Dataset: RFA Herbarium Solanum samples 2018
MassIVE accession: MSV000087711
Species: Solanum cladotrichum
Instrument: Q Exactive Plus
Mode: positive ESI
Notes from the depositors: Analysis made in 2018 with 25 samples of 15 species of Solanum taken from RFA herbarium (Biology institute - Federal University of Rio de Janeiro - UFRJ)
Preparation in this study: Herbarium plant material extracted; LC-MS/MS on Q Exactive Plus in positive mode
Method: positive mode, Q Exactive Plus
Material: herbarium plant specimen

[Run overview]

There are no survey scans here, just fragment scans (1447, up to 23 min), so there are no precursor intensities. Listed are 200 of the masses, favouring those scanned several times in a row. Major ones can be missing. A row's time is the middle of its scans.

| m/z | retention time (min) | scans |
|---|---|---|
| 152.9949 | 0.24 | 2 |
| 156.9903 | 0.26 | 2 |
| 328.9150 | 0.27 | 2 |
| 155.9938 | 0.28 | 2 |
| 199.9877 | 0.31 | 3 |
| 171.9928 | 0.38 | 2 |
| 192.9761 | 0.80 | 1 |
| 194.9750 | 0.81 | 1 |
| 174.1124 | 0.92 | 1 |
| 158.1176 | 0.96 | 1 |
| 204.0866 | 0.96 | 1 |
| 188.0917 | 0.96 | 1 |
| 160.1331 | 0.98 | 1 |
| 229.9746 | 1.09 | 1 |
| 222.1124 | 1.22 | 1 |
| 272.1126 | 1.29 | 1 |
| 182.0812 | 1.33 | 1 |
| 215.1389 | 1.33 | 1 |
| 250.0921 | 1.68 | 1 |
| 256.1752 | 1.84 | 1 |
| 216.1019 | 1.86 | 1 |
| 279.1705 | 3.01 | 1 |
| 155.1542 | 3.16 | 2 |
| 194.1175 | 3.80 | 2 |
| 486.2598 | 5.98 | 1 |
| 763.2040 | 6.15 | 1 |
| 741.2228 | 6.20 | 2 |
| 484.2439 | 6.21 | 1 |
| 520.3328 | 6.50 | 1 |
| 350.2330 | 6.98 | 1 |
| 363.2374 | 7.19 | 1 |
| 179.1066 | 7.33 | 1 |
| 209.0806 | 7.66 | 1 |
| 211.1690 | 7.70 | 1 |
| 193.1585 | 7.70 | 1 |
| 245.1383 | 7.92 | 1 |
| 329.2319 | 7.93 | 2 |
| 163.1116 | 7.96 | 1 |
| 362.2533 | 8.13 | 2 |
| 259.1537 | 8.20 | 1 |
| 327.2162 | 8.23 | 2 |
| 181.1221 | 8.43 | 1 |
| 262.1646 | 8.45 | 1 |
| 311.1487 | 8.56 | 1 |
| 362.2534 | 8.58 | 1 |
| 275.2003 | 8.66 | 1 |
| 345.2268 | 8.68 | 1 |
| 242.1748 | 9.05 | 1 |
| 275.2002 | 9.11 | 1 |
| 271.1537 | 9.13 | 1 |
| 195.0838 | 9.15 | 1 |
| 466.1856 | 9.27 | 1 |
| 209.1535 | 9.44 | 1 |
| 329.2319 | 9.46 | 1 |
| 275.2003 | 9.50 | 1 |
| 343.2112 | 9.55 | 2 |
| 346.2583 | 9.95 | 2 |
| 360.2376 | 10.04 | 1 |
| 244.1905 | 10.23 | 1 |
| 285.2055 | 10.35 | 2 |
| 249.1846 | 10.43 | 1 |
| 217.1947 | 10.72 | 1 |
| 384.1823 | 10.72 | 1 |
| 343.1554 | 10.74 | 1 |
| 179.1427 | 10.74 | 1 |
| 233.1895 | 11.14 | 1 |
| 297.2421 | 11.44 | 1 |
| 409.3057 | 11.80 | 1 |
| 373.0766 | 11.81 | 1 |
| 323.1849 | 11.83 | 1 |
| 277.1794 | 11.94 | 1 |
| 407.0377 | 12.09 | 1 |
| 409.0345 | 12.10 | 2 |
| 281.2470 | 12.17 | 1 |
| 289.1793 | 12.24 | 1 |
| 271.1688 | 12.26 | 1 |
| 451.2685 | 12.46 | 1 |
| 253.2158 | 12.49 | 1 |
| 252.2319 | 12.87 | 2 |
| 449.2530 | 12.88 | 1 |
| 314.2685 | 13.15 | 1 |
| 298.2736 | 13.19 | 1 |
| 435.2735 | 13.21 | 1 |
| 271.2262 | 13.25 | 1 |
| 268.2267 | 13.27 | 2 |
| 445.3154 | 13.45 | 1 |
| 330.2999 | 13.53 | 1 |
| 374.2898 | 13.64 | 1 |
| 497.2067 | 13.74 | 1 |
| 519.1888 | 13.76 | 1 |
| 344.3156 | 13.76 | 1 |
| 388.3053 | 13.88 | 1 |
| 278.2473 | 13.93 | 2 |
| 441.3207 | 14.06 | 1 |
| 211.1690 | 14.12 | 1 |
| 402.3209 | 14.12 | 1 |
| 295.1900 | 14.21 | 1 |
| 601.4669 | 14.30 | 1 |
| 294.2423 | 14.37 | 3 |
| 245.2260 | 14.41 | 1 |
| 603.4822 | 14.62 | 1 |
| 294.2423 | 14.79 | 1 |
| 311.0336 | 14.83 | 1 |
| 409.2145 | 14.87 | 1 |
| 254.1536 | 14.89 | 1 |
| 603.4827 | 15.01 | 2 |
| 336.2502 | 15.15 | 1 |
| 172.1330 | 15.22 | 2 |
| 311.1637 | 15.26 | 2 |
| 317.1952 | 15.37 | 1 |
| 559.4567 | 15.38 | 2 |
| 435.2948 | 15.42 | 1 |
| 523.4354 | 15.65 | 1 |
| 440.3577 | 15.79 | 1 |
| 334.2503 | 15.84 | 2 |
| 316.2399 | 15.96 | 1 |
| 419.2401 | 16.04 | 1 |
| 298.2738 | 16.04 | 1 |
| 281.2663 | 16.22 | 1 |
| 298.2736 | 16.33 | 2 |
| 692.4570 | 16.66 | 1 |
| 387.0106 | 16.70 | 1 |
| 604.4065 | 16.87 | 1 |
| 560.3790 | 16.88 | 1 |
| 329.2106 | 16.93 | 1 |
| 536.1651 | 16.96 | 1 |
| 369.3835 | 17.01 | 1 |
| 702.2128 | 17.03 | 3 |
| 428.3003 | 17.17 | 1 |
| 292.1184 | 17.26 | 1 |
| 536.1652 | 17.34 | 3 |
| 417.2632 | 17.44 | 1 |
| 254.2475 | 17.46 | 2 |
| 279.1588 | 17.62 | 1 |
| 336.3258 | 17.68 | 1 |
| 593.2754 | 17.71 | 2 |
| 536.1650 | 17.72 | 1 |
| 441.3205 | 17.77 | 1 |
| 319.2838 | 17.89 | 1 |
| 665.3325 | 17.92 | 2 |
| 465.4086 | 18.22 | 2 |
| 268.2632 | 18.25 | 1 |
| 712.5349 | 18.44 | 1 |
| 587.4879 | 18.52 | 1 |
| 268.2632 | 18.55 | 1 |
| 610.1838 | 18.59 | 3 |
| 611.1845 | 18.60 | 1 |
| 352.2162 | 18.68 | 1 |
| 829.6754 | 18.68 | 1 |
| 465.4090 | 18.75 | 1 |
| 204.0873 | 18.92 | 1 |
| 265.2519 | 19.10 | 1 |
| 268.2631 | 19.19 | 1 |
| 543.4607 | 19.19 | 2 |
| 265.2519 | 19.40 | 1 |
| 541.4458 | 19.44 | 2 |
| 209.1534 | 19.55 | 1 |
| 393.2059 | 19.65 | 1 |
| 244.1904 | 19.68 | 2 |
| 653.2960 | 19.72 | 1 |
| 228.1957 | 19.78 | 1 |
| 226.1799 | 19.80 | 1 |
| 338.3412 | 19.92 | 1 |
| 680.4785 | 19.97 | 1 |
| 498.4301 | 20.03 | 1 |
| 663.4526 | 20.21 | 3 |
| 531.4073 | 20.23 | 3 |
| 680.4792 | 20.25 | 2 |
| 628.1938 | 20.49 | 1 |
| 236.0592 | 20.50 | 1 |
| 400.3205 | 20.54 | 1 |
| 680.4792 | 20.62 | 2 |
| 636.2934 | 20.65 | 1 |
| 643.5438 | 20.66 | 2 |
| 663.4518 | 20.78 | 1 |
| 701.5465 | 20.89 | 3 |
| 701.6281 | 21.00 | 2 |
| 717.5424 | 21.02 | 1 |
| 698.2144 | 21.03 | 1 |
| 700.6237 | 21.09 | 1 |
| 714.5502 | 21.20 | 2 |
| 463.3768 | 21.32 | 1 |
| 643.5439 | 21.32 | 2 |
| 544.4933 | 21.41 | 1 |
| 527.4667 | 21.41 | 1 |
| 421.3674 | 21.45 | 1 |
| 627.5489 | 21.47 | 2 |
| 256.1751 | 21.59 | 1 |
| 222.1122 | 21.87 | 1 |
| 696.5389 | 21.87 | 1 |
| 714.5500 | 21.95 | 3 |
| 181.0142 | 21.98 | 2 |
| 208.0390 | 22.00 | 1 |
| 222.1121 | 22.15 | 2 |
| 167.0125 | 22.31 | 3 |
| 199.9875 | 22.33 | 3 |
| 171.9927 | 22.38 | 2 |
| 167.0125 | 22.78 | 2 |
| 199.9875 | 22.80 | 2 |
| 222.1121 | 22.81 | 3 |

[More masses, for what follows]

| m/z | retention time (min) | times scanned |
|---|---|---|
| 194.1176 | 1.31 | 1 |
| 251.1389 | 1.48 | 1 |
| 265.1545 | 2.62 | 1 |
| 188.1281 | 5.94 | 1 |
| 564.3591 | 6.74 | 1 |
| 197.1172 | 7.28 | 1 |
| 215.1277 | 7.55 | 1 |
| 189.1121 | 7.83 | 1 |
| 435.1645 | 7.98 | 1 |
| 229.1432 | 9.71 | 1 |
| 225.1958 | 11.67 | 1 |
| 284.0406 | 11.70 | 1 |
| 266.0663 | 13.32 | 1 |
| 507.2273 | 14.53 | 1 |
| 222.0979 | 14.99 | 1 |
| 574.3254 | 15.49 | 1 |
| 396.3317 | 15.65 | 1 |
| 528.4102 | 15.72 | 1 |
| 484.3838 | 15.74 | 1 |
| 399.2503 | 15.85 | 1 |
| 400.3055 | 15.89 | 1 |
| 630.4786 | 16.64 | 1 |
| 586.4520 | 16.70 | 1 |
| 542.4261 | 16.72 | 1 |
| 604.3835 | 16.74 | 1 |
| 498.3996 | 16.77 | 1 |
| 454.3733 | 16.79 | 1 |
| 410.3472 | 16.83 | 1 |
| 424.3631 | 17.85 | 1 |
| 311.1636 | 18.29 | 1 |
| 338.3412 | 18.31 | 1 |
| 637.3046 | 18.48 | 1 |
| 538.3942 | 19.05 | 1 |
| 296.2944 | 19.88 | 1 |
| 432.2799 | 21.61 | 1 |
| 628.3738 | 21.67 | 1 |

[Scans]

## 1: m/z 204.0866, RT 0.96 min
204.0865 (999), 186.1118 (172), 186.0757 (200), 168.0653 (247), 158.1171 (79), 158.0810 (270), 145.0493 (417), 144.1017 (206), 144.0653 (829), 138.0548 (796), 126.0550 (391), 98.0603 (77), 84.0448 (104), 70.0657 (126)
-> [M+H-H2O]+ of C8H15NO6; probably N-acetylglucosamine, CC(=O)NC1C(O)OC(CO)C(O)C1O or a near isomer. Confidence 0.72. Class: Organooxygen compounds.
Peak formulas, by exact mass: m/z 70.0657 C4H8N+ (loss of C4H6O5); m/z 84.0448 C4H6NO+ (loss of C4H8O4); m/z 98.0603 C5H8NO+ (loss of C3H6O4); m/z 126.0550 C6H8NO2+ (loss of C2H6O3); m/z 138.0548 C7H8NO2+; m/z 144.0653 C6H10NO3+ (loss of C2H4O2); m/z 145.0493 C6H9O4+ (loss of C2H5NO); m/z 158.0810 C7H12NO3+ (loss of CH2O2); m/z 168.0653 C8H10NO3+ (loss of 2 H2O); m/z 186.0757 C8H12NO4+ (loss of H2O); m/z 204.0865 C8H14NO5+ (precursor)
Ranked candidates for C8H15NO6 [M+H-H2O]+: N-acetylglucosamine, CC(=O)NC1C(O)OC(CO)C(O)C1O 42%; N-Acetyl-D-Mannosamine, CC(=O)NC(C=O)C(O)C(O)C(O)CO 5%; CC(=O)NC1C(O)C(O)OC(CO)C1O 4%; none of these 49%

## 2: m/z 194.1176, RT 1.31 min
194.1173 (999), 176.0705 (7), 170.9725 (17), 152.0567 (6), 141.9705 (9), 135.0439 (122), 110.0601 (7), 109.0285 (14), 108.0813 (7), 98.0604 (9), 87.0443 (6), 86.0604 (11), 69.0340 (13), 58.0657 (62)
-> Tentatively (4-carboxyphenyl)methyl-trimethylazanium, C[N+](C)(C)Cc1ccc(C(=O)O)cc1 or a related isomer (C11H16NO2, [M]+). Confidence 0.51.
Peak formulas, by exact mass: m/z 58.0657 C3H8N+ (loss of C8H8O2); m/z 69.0340 C4H5O+ (loss of C7H11NO); m/z 86.0604 C4H8NO+ (loss of C7H8O); m/z 87.0443 C4H7O2+ (loss of C7H9N); m/z 98.0604 C5H8NO+ (loss of C6H8O); m/z 108.0813 C7H10N+ (loss of C4H6O2); m/z 109.0285 C6H5O2+ (loss of C5H11N); m/z 110.0601 C6H8NO+ (loss of C5H8O); m/z 135.0439 C8H7O2+ (loss of C3H9N); m/z 194.1173 C11H16NO2+ (precursor)
Ranked candidates for C11H16NO2 [M]+: (4-carboxyphenyl)methyl-trimethylazanium, C[N+](C)(C)Cc1ccc(C(=O)O)cc1 33%; (3-carboxyphenyl)methyl-trimethylazanium, C[N+](C)(C)Cc1cccc(C(=O)O)c1 6%; none of these 61%

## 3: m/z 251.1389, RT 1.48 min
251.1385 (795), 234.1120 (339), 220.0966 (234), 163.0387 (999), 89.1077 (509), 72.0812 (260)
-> Best structure, with high confidence: Caffeoyl putrescin, NCCCCNC(=O)C=Cc1ccc(O)c(O)c1 (C13H18N2O3, [M+H]+). Confidence 0.98. Class: Cinnamic acids and derivatives.
Peak formulas, by exact mass: m/z 72.0812 C4H10N+ (loss of C9H9NO3); m/z 89.1077 C4H13N2+ (loss of C9H6O3); m/z 163.0387 C9H7O3+ caffeoyl acylium; m/z 220.0966 C12H14NO3+ (loss of CH5N); m/z 234.1120 C13H16NO3+ (loss of NH3); m/z 251.1385 C13H19N2O3+ (precursor)
Ranked candidates for C13H18N2O3 [M+H]+: Caffeoyl putrescin, NCCCCNC(=O)C=Cc1ccc(O)c(O)c1 98%; none of these 2%

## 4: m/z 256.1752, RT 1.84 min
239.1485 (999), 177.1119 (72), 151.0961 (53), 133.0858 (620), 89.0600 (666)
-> [M+NH4]+ of C10H22O6; probably pentaethylene glycol, OCCOCCOCCOCCOCCO or a near isomer. Confidence 0.75. Class: Organooxygen compounds.
Peak formulas, by exact mass: m/z 89.0600 C4H9O2+; m/z 133.0858 C6H13O3+; m/z 151.0961 C6H15O4+ (loss of C4H11NO2); m/z 177.1119 C8H17O4+; m/z 239.1485 C10H23O6+ (loss of NH3)
Ranked candidates for C10H22O6 [M+NH4]+: pentaethylene glycol, OCCOCCOCCOCCOCCO 46%; none of these 54%

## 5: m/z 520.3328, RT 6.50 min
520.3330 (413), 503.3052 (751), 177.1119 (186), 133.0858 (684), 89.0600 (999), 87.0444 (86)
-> Tentative: undecaethylene glycol (C22H46O12, [M+NH4]+), C(COCCOCCOCCOCCOCCOCCOCCOCCO)OCCOCCO, or a close isomer.
Peak formulas, by exact mass: m/z 87.0444 C4H7O2+; m/z 89.0600 C4H9O2+; m/z 133.0858 C6H13O3+; m/z 177.1119 C8H17O4+; m/z 503.3052 C22H47O12+ (loss of NH3); m/z 520.3330 C22H50NO12+ (precursor)

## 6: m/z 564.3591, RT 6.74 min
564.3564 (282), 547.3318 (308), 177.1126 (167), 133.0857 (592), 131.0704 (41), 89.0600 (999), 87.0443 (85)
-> Level 2: dodecaethylene glycol | C24H50O13 | [M+NH4]+ | O(CCOCCOCCOCCOCCO)CCOCCOCCOCCOCCOCCOCCO.
Peak formulas, by exact mass: m/z 87.0443 C4H7O2+; m/z 89.0600 C4H9O2+; m/z 131.0704 C6H11O3+; m/z 133.0857 C6H13O3+; m/z 177.1126 C8H17O4+; m/z 547.3318 C24H51O13+ (loss of NH3); m/z 564.3564 C24H54NO13+ (precursor)

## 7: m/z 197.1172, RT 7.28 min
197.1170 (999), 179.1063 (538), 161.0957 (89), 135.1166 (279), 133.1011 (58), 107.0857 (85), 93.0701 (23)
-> Loliolide, C11H16O3, [M+H]+, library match (level 2). SMILES CC1(C)CC(O)CC2(C)OC(=O)C=C12.
Peak formulas, by exact mass: m/z 93.0701 C7H9+ (loss of C4H8O3); m/z 107.0857 C8H11+ (loss of C3H6O3); m/z 133.1011 C10H13+ (loss of CH2O2 + H2O); m/z 135.1166 C10H15+ (loss of CH2O3); m/z 161.0957 C11H13O+ (loss of 2 H2O); m/z 179.1063 C11H15O2+ (loss of H2O); m/z 197.1170 C11H17O3+ (precursor)

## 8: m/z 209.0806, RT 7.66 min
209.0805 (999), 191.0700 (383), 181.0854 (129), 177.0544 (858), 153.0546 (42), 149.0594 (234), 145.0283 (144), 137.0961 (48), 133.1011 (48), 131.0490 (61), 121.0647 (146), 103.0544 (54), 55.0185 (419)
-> [M+H]+ of C11H12O4, probably Sinapaldehyde, COc1cc(C=CC=O)cc(OC)c1O. Confidence 0.84.
Peak formulas, by exact mass: m/z 55.0185 C3H3O+ (loss of C8H10O3); m/z 103.0544 C8H7+ (loss of C3H6O4); m/z 121.0647 C8H9O+ (loss of C3H4O3); m/z 131.0490 C9H7O+ (loss of C2H6O3); m/z 137.0961 C9H13O+ (loss of C2O3); m/z 145.0283 C9H5O2+; m/z 149.0594 C9H9O2+ (loss of C2H4O2); m/z 153.0546 C8H9O3+ (loss of C3H4O); m/z 177.0544 C10H9O3+ feruloyl acylium; m/z 181.0854 C10H13O3+ (loss of CO); m/z 191.0700 C11H11O3+ (loss of H2O); m/z 209.0805 C11H13O4+ (precursor)
Ranked candidates for C11H12O4 [M+H]+: Sinapaldehyde, COc1cc(C=CC=O)cc(OC)c1O 84%; none of these 16%

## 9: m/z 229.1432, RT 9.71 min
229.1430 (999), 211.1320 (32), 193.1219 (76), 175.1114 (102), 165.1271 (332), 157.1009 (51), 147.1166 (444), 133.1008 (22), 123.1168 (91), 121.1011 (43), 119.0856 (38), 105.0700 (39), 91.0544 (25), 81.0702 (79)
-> [M+H]+ of C12H20O4. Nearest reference: FA 12:2;O2; the fit is partial.
Peak formulas, by exact mass: m/z 81.0702 C6H9+ (loss of C6H12O4); m/z 91.0544 C7H7+; m/z 105.0700 C8H9+; m/z 119.0856 C9H11+; m/z 121.1011 C9H13+ (loss of C3H8O4); m/z 123.1168 C9H15+ (loss of C3H6O4); m/z 133.1008 C10H13+; m/z 147.1166 C11H15+; m/z 157.1009 C12H13+; m/z 165.1271 C11H17O+ (loss of CH2O2 + H2O); m/z 175.1114 C12H15O+ (loss of 3 H2O); m/z 193.1219 C12H17O2+ (loss of 2 H2O); m/z 229.1430 C12H21O4+ (precursor)

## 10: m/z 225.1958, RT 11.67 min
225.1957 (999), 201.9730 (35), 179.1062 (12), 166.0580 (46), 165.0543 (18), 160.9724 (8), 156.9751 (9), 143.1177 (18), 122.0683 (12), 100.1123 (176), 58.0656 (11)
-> Tentatively Dicyclohexylurea, O=C(NC1CCCCC1)NC1CCCCC1 (C13H24N2O, [M+H]+). Confidence 0.57. Class: Organic carbonic acids and derivatives.
Peak formulas, by exact mass: m/z 58.0656 C3H8N+ (loss of C10H17NO); m/z 100.1123 C6H14N+ (loss of C7H11NO); m/z 143.1177 C7H15N2O+ (loss of C6H10); m/z 225.1957 C13H25N2O+ (precursor)
Ranked candidates for C13H24N2O [M+H]+: Dicyclohexylurea, O=C(NC1CCCCC1)NC1CCCCC1 57%; none of these 43%

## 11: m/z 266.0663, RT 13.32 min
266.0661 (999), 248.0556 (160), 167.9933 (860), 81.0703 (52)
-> Tentatively 2-(1,3-benzothiazol-2-ylsulfanyl)cyclohexan-1-ol, OC1CCCCC1Sc1nc2ccccc2s1 (C13H15NOS2, [M+H]+). Confidence 0.69. Class: Benzothiazoles.
Peak formulas, by exact mass: m/z 81.0703 C6H9+ (loss of C7H7NOS2); m/z 167.9933 C7H6NS2+ (loss of C6H10O); m/z 248.0556 C13H14NS2+ (loss of H2O); m/z 266.0661 C13H16NOS2+ (precursor)
Ranked candidates for C13H15NOS2 [M+H]+: 2-(1,3-benzothiazol-2-ylsulfanyl)cyclohexan-1-ol, OC1CCCCC1Sc1nc2ccccc2s1 69%; none of these 31%

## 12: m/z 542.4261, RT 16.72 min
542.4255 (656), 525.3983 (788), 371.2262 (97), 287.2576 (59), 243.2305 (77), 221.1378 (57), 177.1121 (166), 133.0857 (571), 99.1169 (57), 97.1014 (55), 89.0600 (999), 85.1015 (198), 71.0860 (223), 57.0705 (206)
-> Tentatively CCCCCCCCCCCOCCOCCOCCOCCOCCOCCOCCOCCO or a related isomer (C27H56O9, [M+NH4]+). Confidence 0.59.
Peak formulas, by exact mass: m/z 57.0705 C4H9+; m/z 71.0860 C5H11+; m/z 85.1015 C6H13+; m/z 89.0600 C4H9O2+; m/z 97.1014 C7H13+; m/z 99.1169 C7H15+; m/z 133.0857 C6H13O3+; m/z 177.1121 C8H17O4+; m/z 221.1378 C10H21O5+; m/z 287.2576 C17H35O3+; m/z 525.3983 C27H57O9+ (loss of NH3); m/z 542.4255 C27H60NO9+ (precursor)

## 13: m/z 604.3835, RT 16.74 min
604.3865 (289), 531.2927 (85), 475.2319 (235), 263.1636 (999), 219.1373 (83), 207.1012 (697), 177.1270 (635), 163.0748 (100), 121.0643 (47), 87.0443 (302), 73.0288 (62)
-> [M+NH4]+ of C34H50O8, probably Cc1cc(CCC(=O)OCCOCCOCCOC(=O)CCc2cc(C)c(O)c(C(C)(C)C)c2)cc(C(C)(C)C)c1O. Confidence 0.82. Class: Benzene and substituted derivatives.
Peak formulas, by exact mass: m/z 73.0288 C3H5O2+; m/z 87.0443 C4H7O2+; m/z 121.0643 C8H9O+; m/z 163.0748 C10H11O2+; m/z 177.1270 C12H17O+; m/z 207.1012 C12H15O3+; m/z 219.1373 C14H19O2+; m/z 263.1636 C16H23O3+; m/z 475.2319 C26H35O8+ (loss of C8H19N); m/z 604.3865 C34H54NO8+ (precursor)
Ranked candidates for C34H50O8 [M+NH4]+: Cc1cc(CCC(=O)OCCOCCOCCOC(=O)CCc2cc(C)c(O)c(C(C)(C)C)c2)cc(C(C)(C)C)c1O 82%; none of these 18%

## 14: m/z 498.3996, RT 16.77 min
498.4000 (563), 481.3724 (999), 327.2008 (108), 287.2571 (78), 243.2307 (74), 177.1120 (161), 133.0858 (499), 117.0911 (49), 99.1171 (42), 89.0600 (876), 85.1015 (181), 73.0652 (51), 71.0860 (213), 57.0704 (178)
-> Tentatively CCCCCCCCCCCOCCOCCOCCOCCOCCOCCOCCO or a related isomer (C25H52O8, [M+NH4]+). Confidence 0.54.
Peak formulas, by exact mass: m/z 57.0704 C4H9+; m/z 71.0860 C5H11+; m/z 73.0652 C4H9O+; m/z 85.1015 C6H13+; m/z 89.0600 C4H9O2+; m/z 99.1171 C7H15+; m/z 117.0911 C6H13O2+; m/z 133.0858 C6H13O3+; m/z 177.1120 C8H17O4+; m/z 243.2307 C15H31O2+; m/z 327.2008 C14H31O8+ (loss of C11H25N); m/z 481.3724 C25H53O8+ (loss of NH3); m/z 498.4000 C25H56NO8+ (precursor)

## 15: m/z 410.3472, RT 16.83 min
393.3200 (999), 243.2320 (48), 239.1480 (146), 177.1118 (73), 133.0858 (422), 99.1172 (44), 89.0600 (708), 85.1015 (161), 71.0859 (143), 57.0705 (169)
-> Tentatively 2-[2-[2-[2-(2-undecoxyethoxy)ethoxy]ethoxy]ethoxy]ethanol, CCCCCCCCCCCOCCOCCOCCOCCOCCO or a related isomer (C21H44O6, [M+NH4]+). Confidence 0.52.
Peak formulas, by exact mass: m/z 57.0705 C4H9+; m/z 71.0859 C5H11+; m/z 85.1015 C6H13+; m/z 99.1172 C7H15+; m/z 239.1480 C10H23O6+ (loss of C11H25N); m/z 393.3200 C21H45O6+ (loss of NH3)
Ranked candidates for C21H44O6 [M+NH4]+: 2-[2-[2-[2-(2-undecoxyethoxy)ethoxy]ethoxy]ethoxy]ethanol, CCCCCCCCCCCOCCOCCOCCOCCOCCO 38%; CCCCCCCC(C)CCOCCOCCOCCOCCOCCO 6%; CCCCCCC(C)CCCOCCOCCOCCOCCOCCO 5%; CCC(C)CCCCCCCOCCOCCOCCOCCOCCO 5%; CCCCCCCCC(C)COCCOCCOCCOCCOCCO 4%; none of these 42%

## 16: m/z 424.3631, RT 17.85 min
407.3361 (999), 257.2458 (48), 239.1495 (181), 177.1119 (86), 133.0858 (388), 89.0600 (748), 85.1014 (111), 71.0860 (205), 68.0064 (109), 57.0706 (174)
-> [M+NH4]+ of C22H46O6; probably Laureth-5, CCCCCCCCCCCCOCCOCCOCCOCCOCCO or a near isomer. Confidence 0.75.
Peak formulas, by exact mass: m/z 57.0706 C4H9+; m/z 71.0860 C5H11+; m/z 85.1014 C6H13+; m/z 239.1495 C10H23O6+ (loss of C12H27N); m/z 407.3361 C22H47O6+ (loss of NH3)

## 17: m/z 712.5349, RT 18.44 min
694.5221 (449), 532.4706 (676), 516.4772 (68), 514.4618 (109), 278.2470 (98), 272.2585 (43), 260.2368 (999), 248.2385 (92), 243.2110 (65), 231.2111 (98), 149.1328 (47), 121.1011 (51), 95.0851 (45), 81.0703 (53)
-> A weak lead: HexCer 34:3;O3, C40H73NO9, [M+H]+. Confidence 0.66.
Peak formulas, by exact mass: m/z 81.0703 C6H9+; m/z 95.0851 C7H11+; m/z 121.1011 C9H13+; m/z 149.1328 C11H17+; m/z 231.2111 C17H27+; m/z 243.2110 C18H27+; m/z 260.2368 C18H30N+; m/z 272.2585 C16H34NO2+; m/z 278.2470 C18H32NO+; m/z 514.4618 C34H60NO2+ (loss of C6H14O7); m/z 516.4772 C34H62NO2+ (loss of C6H12O7); m/z 532.4706 C34H62NO3+ (loss of C6H12O6)

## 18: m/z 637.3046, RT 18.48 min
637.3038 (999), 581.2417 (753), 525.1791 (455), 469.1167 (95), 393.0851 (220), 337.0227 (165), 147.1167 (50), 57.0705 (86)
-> Tentatively CC(C)(C)c1ccc(OP2(=O)OCC3(CO2)COP(=O)(Oc2ccc(C(C)(C)C)cc2C(C)(C)C)OC3)c(C(C)(C)C)c1 (C33H50O8P2, [M+H]+). Confidence 0.65.
Peak formulas, by exact mass: m/z 57.0705 C4H9+; m/z 147.1167 C11H15+; m/z 337.0227 C11H15O8P2+; m/z 393.0851 C15H23O8P2+; m/z 469.1167 C21H27O8P2+ (loss of C12H24); m/z 525.1791 C25H35O8P2+ (loss of C8H16); m/z 581.2417 C29H43O8P2+ (loss of C4H8); m/z 637.3038 C33H51O8P2+ (precursor)
Ranked candidates for C33H50O8P2 [M+H]+: CC(C)(C)c1ccc(OP2(=O)OCC3(CO2)COP(=O)(Oc2ccc(C(C)(C)C)cc2C(C)(C)C)OC3)c(C(C)(C)C)c1 65%; none of these 35%

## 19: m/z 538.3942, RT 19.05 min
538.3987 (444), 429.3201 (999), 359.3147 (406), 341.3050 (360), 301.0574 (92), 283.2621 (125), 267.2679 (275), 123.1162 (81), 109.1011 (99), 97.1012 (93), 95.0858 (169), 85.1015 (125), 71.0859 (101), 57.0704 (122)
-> Likely the lipid MGMG 18:0 (C27H52O9, [M+NH4]+). Confidence 0.81.
Peak formulas, by exact mass: m/z 57.0704 C4H9+; m/z 71.0859 C5H11+; m/z 85.1015 C6H13+; m/z 95.0858 C7H11+; m/z 97.1012 C7H13+; m/z 109.1011 C8H13+; m/z 123.1162 C9H15+; m/z 267.2679 C18H35O+; m/z 283.2621 C18H35O2+; m/z 341.3050 C21H41O3+ (loss of C6H15NO6); m/z 359.3147 C21H43O4+ (loss of C6H13NO5); m/z 429.3201 C24H45O6+; m/z 538.3987 C27H56NO9+ (precursor)

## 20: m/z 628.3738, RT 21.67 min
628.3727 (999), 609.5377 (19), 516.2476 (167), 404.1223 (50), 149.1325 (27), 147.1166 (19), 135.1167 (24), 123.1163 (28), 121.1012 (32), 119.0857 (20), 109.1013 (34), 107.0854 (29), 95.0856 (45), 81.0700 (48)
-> [M+H]+ of C38H49N3O5, probably Bemotrizinol, CCCCC(CC)COc1ccc(-c2nc(-c3ccc(OC)cc3)nc(-c3ccc(OCC(CC)CCCC)cc3O)n2)c(O)c1. Confidence 0.70.
Peak formulas, by exact mass: m/z 81.0700 C6H9+; m/z 95.0856 C7H11+; m/z 107.0854 C8H11+; m/z 109.1013 C8H13+; m/z 119.0857 C9H11+; m/z 121.1012 C9H13+; m/z 123.1163 C9H15+; m/z 135.1167 C10H15+; m/z 147.1166 C11H15+; m/z 149.1325 C11H17+; m/z 516.2476 C30H34N3O5+ (loss of C8H16); m/z 628.3727 C38H50N3O5+ (precursor)
Ranked candidates for C38H49N3O5 [M+H]+: Bemotrizinol, CCCCC(CC)COc1ccc(-c2nc(-c3ccc(OC)cc3)nc(-c3ccc(OCC(CC)CCCC)cc3O)n2)c(O)c1 70%; none of these 30%

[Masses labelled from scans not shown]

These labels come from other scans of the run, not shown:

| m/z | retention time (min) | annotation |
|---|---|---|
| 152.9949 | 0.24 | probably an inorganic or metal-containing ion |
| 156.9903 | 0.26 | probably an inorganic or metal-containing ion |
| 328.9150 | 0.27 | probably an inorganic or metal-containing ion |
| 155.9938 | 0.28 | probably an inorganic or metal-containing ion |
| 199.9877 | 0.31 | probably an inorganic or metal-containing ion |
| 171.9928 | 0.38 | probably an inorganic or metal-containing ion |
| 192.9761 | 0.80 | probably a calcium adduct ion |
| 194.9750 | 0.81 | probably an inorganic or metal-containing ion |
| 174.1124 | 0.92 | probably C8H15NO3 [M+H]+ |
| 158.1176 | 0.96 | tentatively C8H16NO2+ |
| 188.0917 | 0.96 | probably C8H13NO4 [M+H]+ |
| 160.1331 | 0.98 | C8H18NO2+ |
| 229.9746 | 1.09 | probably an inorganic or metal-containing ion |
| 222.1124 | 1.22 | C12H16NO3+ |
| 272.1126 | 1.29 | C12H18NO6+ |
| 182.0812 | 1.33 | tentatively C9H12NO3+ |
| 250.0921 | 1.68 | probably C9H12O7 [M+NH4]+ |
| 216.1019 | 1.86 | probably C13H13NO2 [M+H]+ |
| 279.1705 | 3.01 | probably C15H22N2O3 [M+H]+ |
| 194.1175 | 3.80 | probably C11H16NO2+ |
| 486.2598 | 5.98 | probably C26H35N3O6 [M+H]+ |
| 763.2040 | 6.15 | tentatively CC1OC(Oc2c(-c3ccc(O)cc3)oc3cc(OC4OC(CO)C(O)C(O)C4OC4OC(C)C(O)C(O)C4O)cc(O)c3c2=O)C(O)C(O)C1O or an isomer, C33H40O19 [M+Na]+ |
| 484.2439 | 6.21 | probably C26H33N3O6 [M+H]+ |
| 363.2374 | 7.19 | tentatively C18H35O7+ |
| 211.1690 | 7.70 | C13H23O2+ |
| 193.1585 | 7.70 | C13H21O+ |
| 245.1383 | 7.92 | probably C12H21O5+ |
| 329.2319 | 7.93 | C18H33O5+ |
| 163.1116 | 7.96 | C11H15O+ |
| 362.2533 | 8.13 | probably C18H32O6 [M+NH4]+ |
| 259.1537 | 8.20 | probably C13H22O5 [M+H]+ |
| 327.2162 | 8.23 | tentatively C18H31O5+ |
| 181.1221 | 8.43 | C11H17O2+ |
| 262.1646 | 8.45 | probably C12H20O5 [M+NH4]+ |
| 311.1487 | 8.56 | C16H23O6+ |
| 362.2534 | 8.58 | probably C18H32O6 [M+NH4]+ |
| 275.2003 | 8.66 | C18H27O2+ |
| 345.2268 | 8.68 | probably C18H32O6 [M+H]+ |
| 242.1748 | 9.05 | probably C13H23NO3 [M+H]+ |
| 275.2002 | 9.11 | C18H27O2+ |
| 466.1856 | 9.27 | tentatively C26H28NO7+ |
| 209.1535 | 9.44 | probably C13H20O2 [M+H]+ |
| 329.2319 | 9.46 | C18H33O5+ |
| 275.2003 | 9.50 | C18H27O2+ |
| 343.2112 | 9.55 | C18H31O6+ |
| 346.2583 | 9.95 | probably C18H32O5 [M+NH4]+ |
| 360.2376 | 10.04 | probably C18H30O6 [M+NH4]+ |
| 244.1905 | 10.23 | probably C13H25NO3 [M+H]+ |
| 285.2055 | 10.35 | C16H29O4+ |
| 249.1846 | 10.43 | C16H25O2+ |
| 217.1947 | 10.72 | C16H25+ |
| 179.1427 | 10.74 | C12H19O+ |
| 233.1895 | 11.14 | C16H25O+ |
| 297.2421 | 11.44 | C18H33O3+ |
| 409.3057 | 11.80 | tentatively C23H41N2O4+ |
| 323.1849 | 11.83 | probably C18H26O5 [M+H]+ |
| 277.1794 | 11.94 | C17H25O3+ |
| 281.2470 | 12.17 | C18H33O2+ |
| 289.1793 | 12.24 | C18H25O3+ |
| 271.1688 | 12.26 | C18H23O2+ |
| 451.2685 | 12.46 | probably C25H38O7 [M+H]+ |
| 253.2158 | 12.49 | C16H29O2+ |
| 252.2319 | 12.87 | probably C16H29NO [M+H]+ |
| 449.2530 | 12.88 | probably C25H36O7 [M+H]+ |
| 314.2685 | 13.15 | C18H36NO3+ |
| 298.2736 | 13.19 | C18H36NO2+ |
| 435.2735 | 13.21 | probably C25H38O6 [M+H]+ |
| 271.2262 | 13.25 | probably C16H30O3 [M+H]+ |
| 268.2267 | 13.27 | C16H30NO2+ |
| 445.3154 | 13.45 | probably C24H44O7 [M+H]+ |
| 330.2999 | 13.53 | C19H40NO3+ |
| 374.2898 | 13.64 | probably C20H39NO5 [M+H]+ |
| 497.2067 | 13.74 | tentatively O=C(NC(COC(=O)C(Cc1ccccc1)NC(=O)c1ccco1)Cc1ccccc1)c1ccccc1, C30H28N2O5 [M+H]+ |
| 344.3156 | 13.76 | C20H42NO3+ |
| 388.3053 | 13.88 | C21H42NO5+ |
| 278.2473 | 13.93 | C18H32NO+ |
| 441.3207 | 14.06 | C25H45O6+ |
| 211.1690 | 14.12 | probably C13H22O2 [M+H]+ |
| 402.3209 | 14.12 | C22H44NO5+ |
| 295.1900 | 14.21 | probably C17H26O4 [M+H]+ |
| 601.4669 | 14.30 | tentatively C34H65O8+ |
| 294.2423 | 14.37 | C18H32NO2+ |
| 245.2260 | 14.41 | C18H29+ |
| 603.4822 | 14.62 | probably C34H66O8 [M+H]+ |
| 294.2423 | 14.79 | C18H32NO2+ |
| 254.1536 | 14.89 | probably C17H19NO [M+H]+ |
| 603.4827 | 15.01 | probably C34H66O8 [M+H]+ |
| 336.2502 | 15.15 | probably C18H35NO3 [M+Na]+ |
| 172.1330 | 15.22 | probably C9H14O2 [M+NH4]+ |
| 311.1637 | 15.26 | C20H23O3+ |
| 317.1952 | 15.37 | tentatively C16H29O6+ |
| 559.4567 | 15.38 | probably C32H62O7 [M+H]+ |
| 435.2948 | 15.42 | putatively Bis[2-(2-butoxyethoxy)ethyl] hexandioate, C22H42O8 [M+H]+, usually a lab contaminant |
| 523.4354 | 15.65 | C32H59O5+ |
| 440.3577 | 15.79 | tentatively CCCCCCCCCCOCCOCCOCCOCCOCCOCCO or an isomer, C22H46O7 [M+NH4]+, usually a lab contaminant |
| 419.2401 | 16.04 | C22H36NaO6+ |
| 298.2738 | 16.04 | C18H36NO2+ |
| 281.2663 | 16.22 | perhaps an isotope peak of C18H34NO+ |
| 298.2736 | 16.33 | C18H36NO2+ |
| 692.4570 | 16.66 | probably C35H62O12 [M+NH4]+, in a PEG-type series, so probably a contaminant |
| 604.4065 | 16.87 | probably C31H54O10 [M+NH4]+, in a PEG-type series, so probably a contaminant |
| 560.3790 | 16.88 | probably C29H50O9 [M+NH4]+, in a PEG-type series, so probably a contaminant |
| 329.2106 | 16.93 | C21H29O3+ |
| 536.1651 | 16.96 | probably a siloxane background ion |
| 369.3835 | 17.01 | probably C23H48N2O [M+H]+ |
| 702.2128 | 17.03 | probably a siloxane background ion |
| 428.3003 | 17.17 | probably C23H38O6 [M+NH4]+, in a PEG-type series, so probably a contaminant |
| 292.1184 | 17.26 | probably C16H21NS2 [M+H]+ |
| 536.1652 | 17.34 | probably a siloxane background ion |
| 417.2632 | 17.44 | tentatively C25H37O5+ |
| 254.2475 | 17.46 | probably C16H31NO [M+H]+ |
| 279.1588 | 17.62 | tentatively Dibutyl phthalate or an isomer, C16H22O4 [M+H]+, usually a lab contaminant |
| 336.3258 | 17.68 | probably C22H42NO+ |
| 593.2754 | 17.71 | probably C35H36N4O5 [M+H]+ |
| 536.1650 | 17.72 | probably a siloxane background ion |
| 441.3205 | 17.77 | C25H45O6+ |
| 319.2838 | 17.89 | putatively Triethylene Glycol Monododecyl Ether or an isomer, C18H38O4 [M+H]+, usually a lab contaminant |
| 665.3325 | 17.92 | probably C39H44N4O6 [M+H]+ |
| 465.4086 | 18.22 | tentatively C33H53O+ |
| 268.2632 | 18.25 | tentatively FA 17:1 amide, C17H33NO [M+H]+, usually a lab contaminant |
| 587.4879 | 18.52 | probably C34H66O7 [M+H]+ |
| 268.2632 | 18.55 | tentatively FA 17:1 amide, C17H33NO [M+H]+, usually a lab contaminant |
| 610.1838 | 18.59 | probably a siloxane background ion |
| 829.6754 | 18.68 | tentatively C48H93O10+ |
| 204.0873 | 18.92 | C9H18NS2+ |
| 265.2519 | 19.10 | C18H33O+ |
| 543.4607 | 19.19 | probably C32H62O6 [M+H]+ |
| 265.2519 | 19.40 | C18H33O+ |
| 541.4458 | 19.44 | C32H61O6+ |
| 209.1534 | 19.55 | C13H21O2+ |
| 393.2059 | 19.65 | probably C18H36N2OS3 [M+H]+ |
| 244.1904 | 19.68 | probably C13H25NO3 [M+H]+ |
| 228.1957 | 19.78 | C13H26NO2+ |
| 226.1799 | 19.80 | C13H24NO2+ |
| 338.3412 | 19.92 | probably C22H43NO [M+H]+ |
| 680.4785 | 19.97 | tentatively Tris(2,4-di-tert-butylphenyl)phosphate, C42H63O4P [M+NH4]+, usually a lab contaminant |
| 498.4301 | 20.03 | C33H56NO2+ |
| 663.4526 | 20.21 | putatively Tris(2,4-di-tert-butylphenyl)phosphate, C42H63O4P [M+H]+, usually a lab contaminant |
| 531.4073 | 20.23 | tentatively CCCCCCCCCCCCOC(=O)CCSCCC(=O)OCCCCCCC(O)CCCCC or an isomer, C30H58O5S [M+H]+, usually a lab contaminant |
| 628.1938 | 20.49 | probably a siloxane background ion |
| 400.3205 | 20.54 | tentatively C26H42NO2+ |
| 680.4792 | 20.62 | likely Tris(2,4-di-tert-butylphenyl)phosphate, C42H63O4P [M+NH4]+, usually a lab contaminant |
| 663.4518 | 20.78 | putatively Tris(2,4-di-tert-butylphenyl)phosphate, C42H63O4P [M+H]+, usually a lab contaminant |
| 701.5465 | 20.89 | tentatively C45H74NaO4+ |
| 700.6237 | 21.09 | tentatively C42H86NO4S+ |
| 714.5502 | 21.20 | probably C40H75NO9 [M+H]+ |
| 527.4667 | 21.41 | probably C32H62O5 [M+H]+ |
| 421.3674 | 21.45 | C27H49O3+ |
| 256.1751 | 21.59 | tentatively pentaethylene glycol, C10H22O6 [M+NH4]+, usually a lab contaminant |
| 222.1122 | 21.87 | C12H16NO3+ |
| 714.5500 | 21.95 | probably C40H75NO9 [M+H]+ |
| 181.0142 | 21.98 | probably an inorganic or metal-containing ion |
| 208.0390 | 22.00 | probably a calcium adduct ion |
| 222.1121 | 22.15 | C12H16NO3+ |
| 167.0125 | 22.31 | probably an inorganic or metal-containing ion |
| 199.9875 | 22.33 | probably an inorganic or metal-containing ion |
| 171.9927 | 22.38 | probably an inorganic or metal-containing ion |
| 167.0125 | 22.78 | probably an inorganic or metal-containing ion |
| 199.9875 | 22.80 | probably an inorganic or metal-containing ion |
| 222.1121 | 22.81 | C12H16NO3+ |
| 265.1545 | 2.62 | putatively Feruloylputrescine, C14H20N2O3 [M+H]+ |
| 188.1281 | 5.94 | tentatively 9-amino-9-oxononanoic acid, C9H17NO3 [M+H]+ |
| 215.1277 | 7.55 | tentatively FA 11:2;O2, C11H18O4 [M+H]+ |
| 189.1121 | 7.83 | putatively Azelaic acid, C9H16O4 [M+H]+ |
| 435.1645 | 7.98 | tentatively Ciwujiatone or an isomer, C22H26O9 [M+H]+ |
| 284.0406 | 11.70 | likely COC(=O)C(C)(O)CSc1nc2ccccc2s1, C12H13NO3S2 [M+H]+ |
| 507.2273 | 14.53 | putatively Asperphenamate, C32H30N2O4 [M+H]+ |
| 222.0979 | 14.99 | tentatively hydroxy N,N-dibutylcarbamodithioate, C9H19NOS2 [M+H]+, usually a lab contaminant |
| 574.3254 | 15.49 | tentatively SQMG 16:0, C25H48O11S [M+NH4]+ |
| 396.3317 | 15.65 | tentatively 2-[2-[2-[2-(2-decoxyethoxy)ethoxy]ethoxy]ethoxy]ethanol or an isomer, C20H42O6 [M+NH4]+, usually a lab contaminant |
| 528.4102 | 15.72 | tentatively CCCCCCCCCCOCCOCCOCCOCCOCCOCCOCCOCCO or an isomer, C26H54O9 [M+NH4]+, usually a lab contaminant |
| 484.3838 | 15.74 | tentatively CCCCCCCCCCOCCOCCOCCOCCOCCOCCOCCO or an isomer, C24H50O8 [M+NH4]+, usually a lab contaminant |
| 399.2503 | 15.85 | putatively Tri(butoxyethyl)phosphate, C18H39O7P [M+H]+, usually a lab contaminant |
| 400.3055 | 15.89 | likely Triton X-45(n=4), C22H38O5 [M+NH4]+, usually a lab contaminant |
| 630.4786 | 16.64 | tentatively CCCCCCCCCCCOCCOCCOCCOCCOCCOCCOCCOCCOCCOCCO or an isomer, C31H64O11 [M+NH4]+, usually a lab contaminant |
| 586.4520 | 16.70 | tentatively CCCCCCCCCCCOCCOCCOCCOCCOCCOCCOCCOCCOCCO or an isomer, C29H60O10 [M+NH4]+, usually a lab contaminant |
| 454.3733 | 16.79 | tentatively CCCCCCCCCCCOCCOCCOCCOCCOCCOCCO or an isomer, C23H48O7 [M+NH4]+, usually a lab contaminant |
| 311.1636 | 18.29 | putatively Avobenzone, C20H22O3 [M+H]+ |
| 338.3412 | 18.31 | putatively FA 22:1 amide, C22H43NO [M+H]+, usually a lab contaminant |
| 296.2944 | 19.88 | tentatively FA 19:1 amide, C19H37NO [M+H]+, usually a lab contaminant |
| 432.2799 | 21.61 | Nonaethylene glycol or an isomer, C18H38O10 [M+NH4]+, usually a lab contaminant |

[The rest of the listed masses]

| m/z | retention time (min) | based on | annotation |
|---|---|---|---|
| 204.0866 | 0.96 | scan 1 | likely N-acetylglucosamine or an isomer, C8H15NO6 [M+H-H2O]+ |
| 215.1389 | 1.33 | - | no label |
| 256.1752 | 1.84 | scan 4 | likely pentaethylene glycol or an isomer, C10H22O6 [M+NH4]+, usually a lab contaminant |
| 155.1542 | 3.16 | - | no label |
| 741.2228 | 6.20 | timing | probably [M+H]+ of the molecule that gives 763.2040 (C33H40O19) |
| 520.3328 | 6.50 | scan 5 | tentatively undecaethylene glycol or an isomer, C22H46O12 [M+NH4]+, usually a lab contaminant |
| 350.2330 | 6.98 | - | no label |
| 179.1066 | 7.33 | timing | probably [M+H-H2O]+ of the molecule that gives 197.1172 (putatively Loliolide) |
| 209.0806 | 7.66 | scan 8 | likely Sinapaldehyde, C11H12O4 [M+H]+ |
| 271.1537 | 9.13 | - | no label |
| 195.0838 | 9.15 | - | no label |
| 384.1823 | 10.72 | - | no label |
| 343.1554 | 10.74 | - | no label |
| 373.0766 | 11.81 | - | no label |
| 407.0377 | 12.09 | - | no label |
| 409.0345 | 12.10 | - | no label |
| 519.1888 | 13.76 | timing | probably [M+Na]+ of the molecule that gives 497.2067 (C30H28N2O5) |
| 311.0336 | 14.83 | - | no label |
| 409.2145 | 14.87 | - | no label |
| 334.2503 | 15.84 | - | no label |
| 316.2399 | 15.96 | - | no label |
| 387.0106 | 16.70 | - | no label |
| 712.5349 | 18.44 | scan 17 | tentatively HexCer 34:3;O3, C40H73NO9 [M+H]+ |
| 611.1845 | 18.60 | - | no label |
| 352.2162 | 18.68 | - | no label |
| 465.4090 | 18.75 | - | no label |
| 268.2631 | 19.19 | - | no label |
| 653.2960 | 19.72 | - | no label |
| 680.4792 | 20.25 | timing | probably [M+NH4]+ of the molecule that gives 663.4526 (putatively Tris(2,4-di-tert-butylphenyl)phosphate), usually a lab contaminant |
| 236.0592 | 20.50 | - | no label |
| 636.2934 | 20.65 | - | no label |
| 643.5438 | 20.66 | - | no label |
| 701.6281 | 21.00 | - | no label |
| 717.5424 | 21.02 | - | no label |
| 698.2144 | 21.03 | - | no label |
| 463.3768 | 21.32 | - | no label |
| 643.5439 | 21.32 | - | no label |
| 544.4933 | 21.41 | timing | probably [M+NH4]+ of the molecule that gives 527.4667 (C32H62O5) |
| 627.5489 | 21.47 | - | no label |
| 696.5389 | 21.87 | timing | probably [M+H-H2O]+ of the molecule that gives 714.5500 (C40H75NO9) |
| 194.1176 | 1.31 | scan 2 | tentatively (4-carboxyphenyl)methyl-trimethylazanium or an isomer, C11H16NO2 [M]+, usually a lab contaminant |
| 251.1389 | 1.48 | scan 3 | Caffeoyl putrescin, C13H18N2O3 [M+H]+ |
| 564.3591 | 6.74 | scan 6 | putatively dodecaethylene glycol, C24H50O13 [M+NH4]+, usually a lab contaminant |
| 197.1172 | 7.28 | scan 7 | putatively Loliolide, C11H16O3 [M+H]+ |
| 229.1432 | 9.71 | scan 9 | tentatively FA 12:2;O2 or an isomer, C12H20O4 [M+H]+ |
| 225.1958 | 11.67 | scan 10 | tentatively Dicyclohexylurea, C13H24N2O [M+H]+, usually a lab contaminant |
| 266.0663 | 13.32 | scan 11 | tentatively 2-(1,3-benzothiazol-2-ylsulfanyl)cyclohexan-1-ol, C13H15NOS2 [M+H]+, usually a lab contaminant |
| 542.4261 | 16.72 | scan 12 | tentatively CCCCCCCCCCCOCCOCCOCCOCCOCCOCCOCCOCCO or an isomer, C27H56O9 [M+NH4]+, usually a lab contaminant |
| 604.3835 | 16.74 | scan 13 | likely Cc1cc(CCC(=O)OCCOCCOCCOC(=O)CCc2cc(C)c(O)c(C(C)(C)C)c2)cc(C(C)(C)C)c1O, C34H50O8 [M+NH4]+, usually a lab contaminant |
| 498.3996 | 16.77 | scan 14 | tentatively CCCCCCCCCCCOCCOCCOCCOCCOCCOCCOCCO or an isomer, C25H52O8 [M+NH4]+, usually a lab contaminant |
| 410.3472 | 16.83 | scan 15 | tentatively 2-[2-[2-[2-(2-undecoxyethoxy)ethoxy]ethoxy]ethoxy]ethanol or an isomer, C21H44O6 [M+NH4]+, usually a lab contaminant |
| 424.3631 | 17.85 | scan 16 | likely Laureth-5 or an isomer, C22H46O6 [M+NH4]+, usually a lab contaminant |
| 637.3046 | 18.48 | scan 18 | tentatively CC(C)(C)c1ccc(OP2(=O)OCC3(CO2)COP(=O)(Oc2ccc(C(C)(C)C)cc2C(C)(C)C)OC3)c(C(C)(C)C)c1, C33H50O8P2 [M+H]+, usually a lab contaminant |
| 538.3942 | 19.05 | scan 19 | likely MGMG 18:0, C27H52O9 [M+NH4]+ |
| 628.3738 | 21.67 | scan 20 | likely Bemotrizinol, C38H49N3O5 [M+H]+, usually a lab contaminant |

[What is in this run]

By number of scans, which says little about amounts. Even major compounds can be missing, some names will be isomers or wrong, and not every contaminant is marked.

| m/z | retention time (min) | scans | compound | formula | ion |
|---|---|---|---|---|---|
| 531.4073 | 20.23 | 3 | tentatively CCCCCCCCCCCCOC(=O)CCSCCC(=O)OCCCCCCC(O)CCCCC or an isomer, usually a lab contaminant | C30H58O5S | [M+H]+ |
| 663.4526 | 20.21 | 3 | putatively Tris(2,4-di-tert-butylphenyl)phosphate, usually a lab contaminant | C42H63O4P | [M+H]+ |
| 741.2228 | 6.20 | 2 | tentatively CC1OC(Oc2c(-c3ccc(O)cc3)oc3cc(OC4OC(CO)C(O)C(O)C4OC4OC(C)C(O)C(O)C4O)cc(O)c3c2=O)C(O)C(O)C1O or an isomer | C33H40O19 | probably [M+H]+ |
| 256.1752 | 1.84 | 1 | likely pentaethylene glycol or an isomer, usually a lab contaminant | C10H22O6 | [M+NH4]+ |
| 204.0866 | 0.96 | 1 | likely N-acetylglucosamine or an isomer | C8H15NO6 | [M+H-H2O]+ |
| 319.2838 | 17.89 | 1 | putatively Triethylene Glycol Monododecyl Ether or an isomer, usually a lab contaminant | C18H38O4 | [M+H]+ |
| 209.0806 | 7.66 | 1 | likely Sinapaldehyde | C11H12O4 | [M+H]+ |
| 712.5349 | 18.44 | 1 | tentatively HexCer 34:3;O3 | C40H73NO9 | [M+H]+ |
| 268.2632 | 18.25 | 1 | tentatively FA 17:1 amide, usually a lab contaminant | C17H33NO | [M+H]+ |
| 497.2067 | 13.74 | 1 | tentatively O=C(NC(COC(=O)C(Cc1ccccc1)NC(=O)c1ccco1)Cc1ccccc1)c1ccccc1 | C30H28N2O5 | [M+H]+ |
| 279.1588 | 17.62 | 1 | tentatively Dibutyl phthalate or an isomer, usually a lab contaminant | C16H22O4 | [M+H]+ |
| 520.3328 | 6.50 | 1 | tentatively undecaethylene glycol or an isomer, usually a lab contaminant | C22H46O12 | [M+NH4]+ |
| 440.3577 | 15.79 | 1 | tentatively CCCCCCCCCCOCCOCCOCCOCCOCCOCCO or an isomer, usually a lab contaminant | C22H46O7 | [M+NH4]+ |
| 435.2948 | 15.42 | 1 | putatively Bis[2-(2-butoxyethoxy)ethyl] hexandioate, usually a lab contaminant | C22H42O8 | [M+H]+ |
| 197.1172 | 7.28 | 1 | putatively Loliolide | C11H16O3 | [M+H]+ |
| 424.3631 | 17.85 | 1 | likely Laureth-5 or an isomer, usually a lab contaminant | C22H46O6 | [M+NH4]+ |
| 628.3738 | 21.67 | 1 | likely Bemotrizinol, usually a lab contaminant | C38H49N3O5 | [M+H]+ |
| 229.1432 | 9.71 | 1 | tentatively FA 12:2;O2 or an isomer | C12H20O4 | [M+H]+ |
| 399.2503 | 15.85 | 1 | putatively Tri(butoxyethyl)phosphate, usually a lab contaminant | C18H39O7P | [M+H]+ |
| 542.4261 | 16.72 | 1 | tentatively CCCCCCCCCCCOCCOCCOCCOCCOCCOCCOCCOCCO or an isomer, usually a lab contaminant | C27H56O9 | [M+NH4]+ |
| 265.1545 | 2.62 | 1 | putatively Feruloylputrescine | C14H20N2O3 | [M+H]+ |
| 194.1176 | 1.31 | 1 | tentatively (4-carboxyphenyl)methyl-trimethylazanium or an isomer, usually a lab contaminant | C11H16NO2 | [M]+ |
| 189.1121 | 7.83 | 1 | putatively Azelaic acid | C9H16O4 | [M+H]+ |
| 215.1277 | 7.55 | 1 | tentatively FA 11:2;O2 | C11H18O4 | [M+H]+ |
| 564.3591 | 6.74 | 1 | putatively dodecaethylene glycol, usually a lab contaminant | C24H50O13 | [M+NH4]+ |
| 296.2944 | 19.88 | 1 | tentatively FA 19:1 amide, usually a lab contaminant | C19H37NO | [M+H]+ |
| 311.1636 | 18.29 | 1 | putatively Avobenzone | C20H22O3 | [M+H]+ |
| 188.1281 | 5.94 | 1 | tentatively 9-amino-9-oxononanoic acid | C9H17NO3 | [M+H]+ |
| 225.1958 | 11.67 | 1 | tentatively Dicyclohexylurea, usually a lab contaminant | C13H24N2O | [M+H]+ |
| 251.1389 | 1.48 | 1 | Caffeoyl putrescin | C13H18N2O3 | [M+H]+ |
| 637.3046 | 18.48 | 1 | tentatively CC(C)(C)c1ccc(OP2(=O)OCC3(CO2)COP(=O)(Oc2ccc(C(C)(C)C)cc2C(C)(C)C)OC3)c(C(C)(C)C)c1, usually a lab contaminant | C33H50O8P2 | [M+H]+ |
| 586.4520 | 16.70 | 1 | tentatively CCCCCCCCCCCOCCOCCOCCOCCOCCOCCOCCOCCOCCO or an isomer, usually a lab contaminant | C29H60O10 | [M+NH4]+ |
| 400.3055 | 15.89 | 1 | likely Triton X-45(n=4), usually a lab contaminant | C22H38O5 | [M+NH4]+ |
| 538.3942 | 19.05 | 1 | likely MGMG 18:0 | C27H52O9 | [M+NH4]+ |
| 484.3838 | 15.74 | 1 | tentatively CCCCCCCCCCOCCOCCOCCOCCOCCOCCOCCO or an isomer, usually a lab contaminant | C24H50O8 | [M+NH4]+ |
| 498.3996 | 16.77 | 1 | tentatively CCCCCCCCCCCOCCOCCOCCOCCOCCOCCOCCO or an isomer, usually a lab contaminant | C25H52O8 | [M+NH4]+ |
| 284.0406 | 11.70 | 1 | likely COC(=O)C(C)(O)CSc1nc2ccccc2s1 | C12H13NO3S2 | [M+H]+ |
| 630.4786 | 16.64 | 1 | tentatively CCCCCCCCCCCOCCOCCOCCOCCOCCOCCOCCOCCOCCOCCO or an isomer, usually a lab contaminant | C31H64O11 | [M+NH4]+ |
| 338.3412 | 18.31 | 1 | putatively FA 22:1 amide, usually a lab contaminant | C22H43NO | [M+H]+ |
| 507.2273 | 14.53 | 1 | putatively Asperphenamate | C32H30N2O4 | [M+H]+ |
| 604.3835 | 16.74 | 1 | likely Cc1cc(CCC(=O)OCCOCCOCCOC(=O)CCc2cc(C)c(O)c(C(C)(C)C)c2)cc(C(C)(C)C)c1O, usually a lab contaminant | C34H50O8 | [M+NH4]+ |
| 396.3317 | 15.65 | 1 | tentatively 2-[2-[2-[2-(2-decoxyethoxy)ethoxy]ethoxy]ethoxy]ethanol or an isomer, usually a lab contaminant | C20H42O6 | [M+NH4]+ |
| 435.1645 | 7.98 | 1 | tentatively Ciwujiatone or an isomer | C22H26O9 | [M+H]+ |
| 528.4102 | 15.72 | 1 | tentatively CCCCCCCCCCOCCOCCOCCOCCOCCOCCOCCOCCO or an isomer, usually a lab contaminant | C26H54O9 | [M+NH4]+ |
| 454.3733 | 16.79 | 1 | tentatively CCCCCCCCCCCOCCOCCOCCOCCOCCOCCO or an isomer, usually a lab contaminant | C23H48O7 | [M+NH4]+ |
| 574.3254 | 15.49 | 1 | tentatively SQMG 16:0 | C25H48O11S | [M+NH4]+ |
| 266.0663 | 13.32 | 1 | tentatively 2-(1,3-benzothiazol-2-ylsulfanyl)cyclohexan-1-ol, usually a lab contaminant | C13H15NOS2 | [M+H]+ |
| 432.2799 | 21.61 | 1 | Nonaethylene glycol or an isomer, usually a lab contaminant | C18H38O10 | [M+NH4]+ |
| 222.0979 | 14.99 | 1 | tentatively hydroxy N,N-dibutylcarbamodithioate, usually a lab contaminant | C9H19NOS2 | [M+H]+ |
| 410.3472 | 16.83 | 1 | tentatively 2-[2-[2-[2-(2-undecoxyethoxy)ethoxy]ethoxy]ethoxy]ethanol or an isomer, usually a lab contaminant | C21H44O6 | [M+NH4]+ |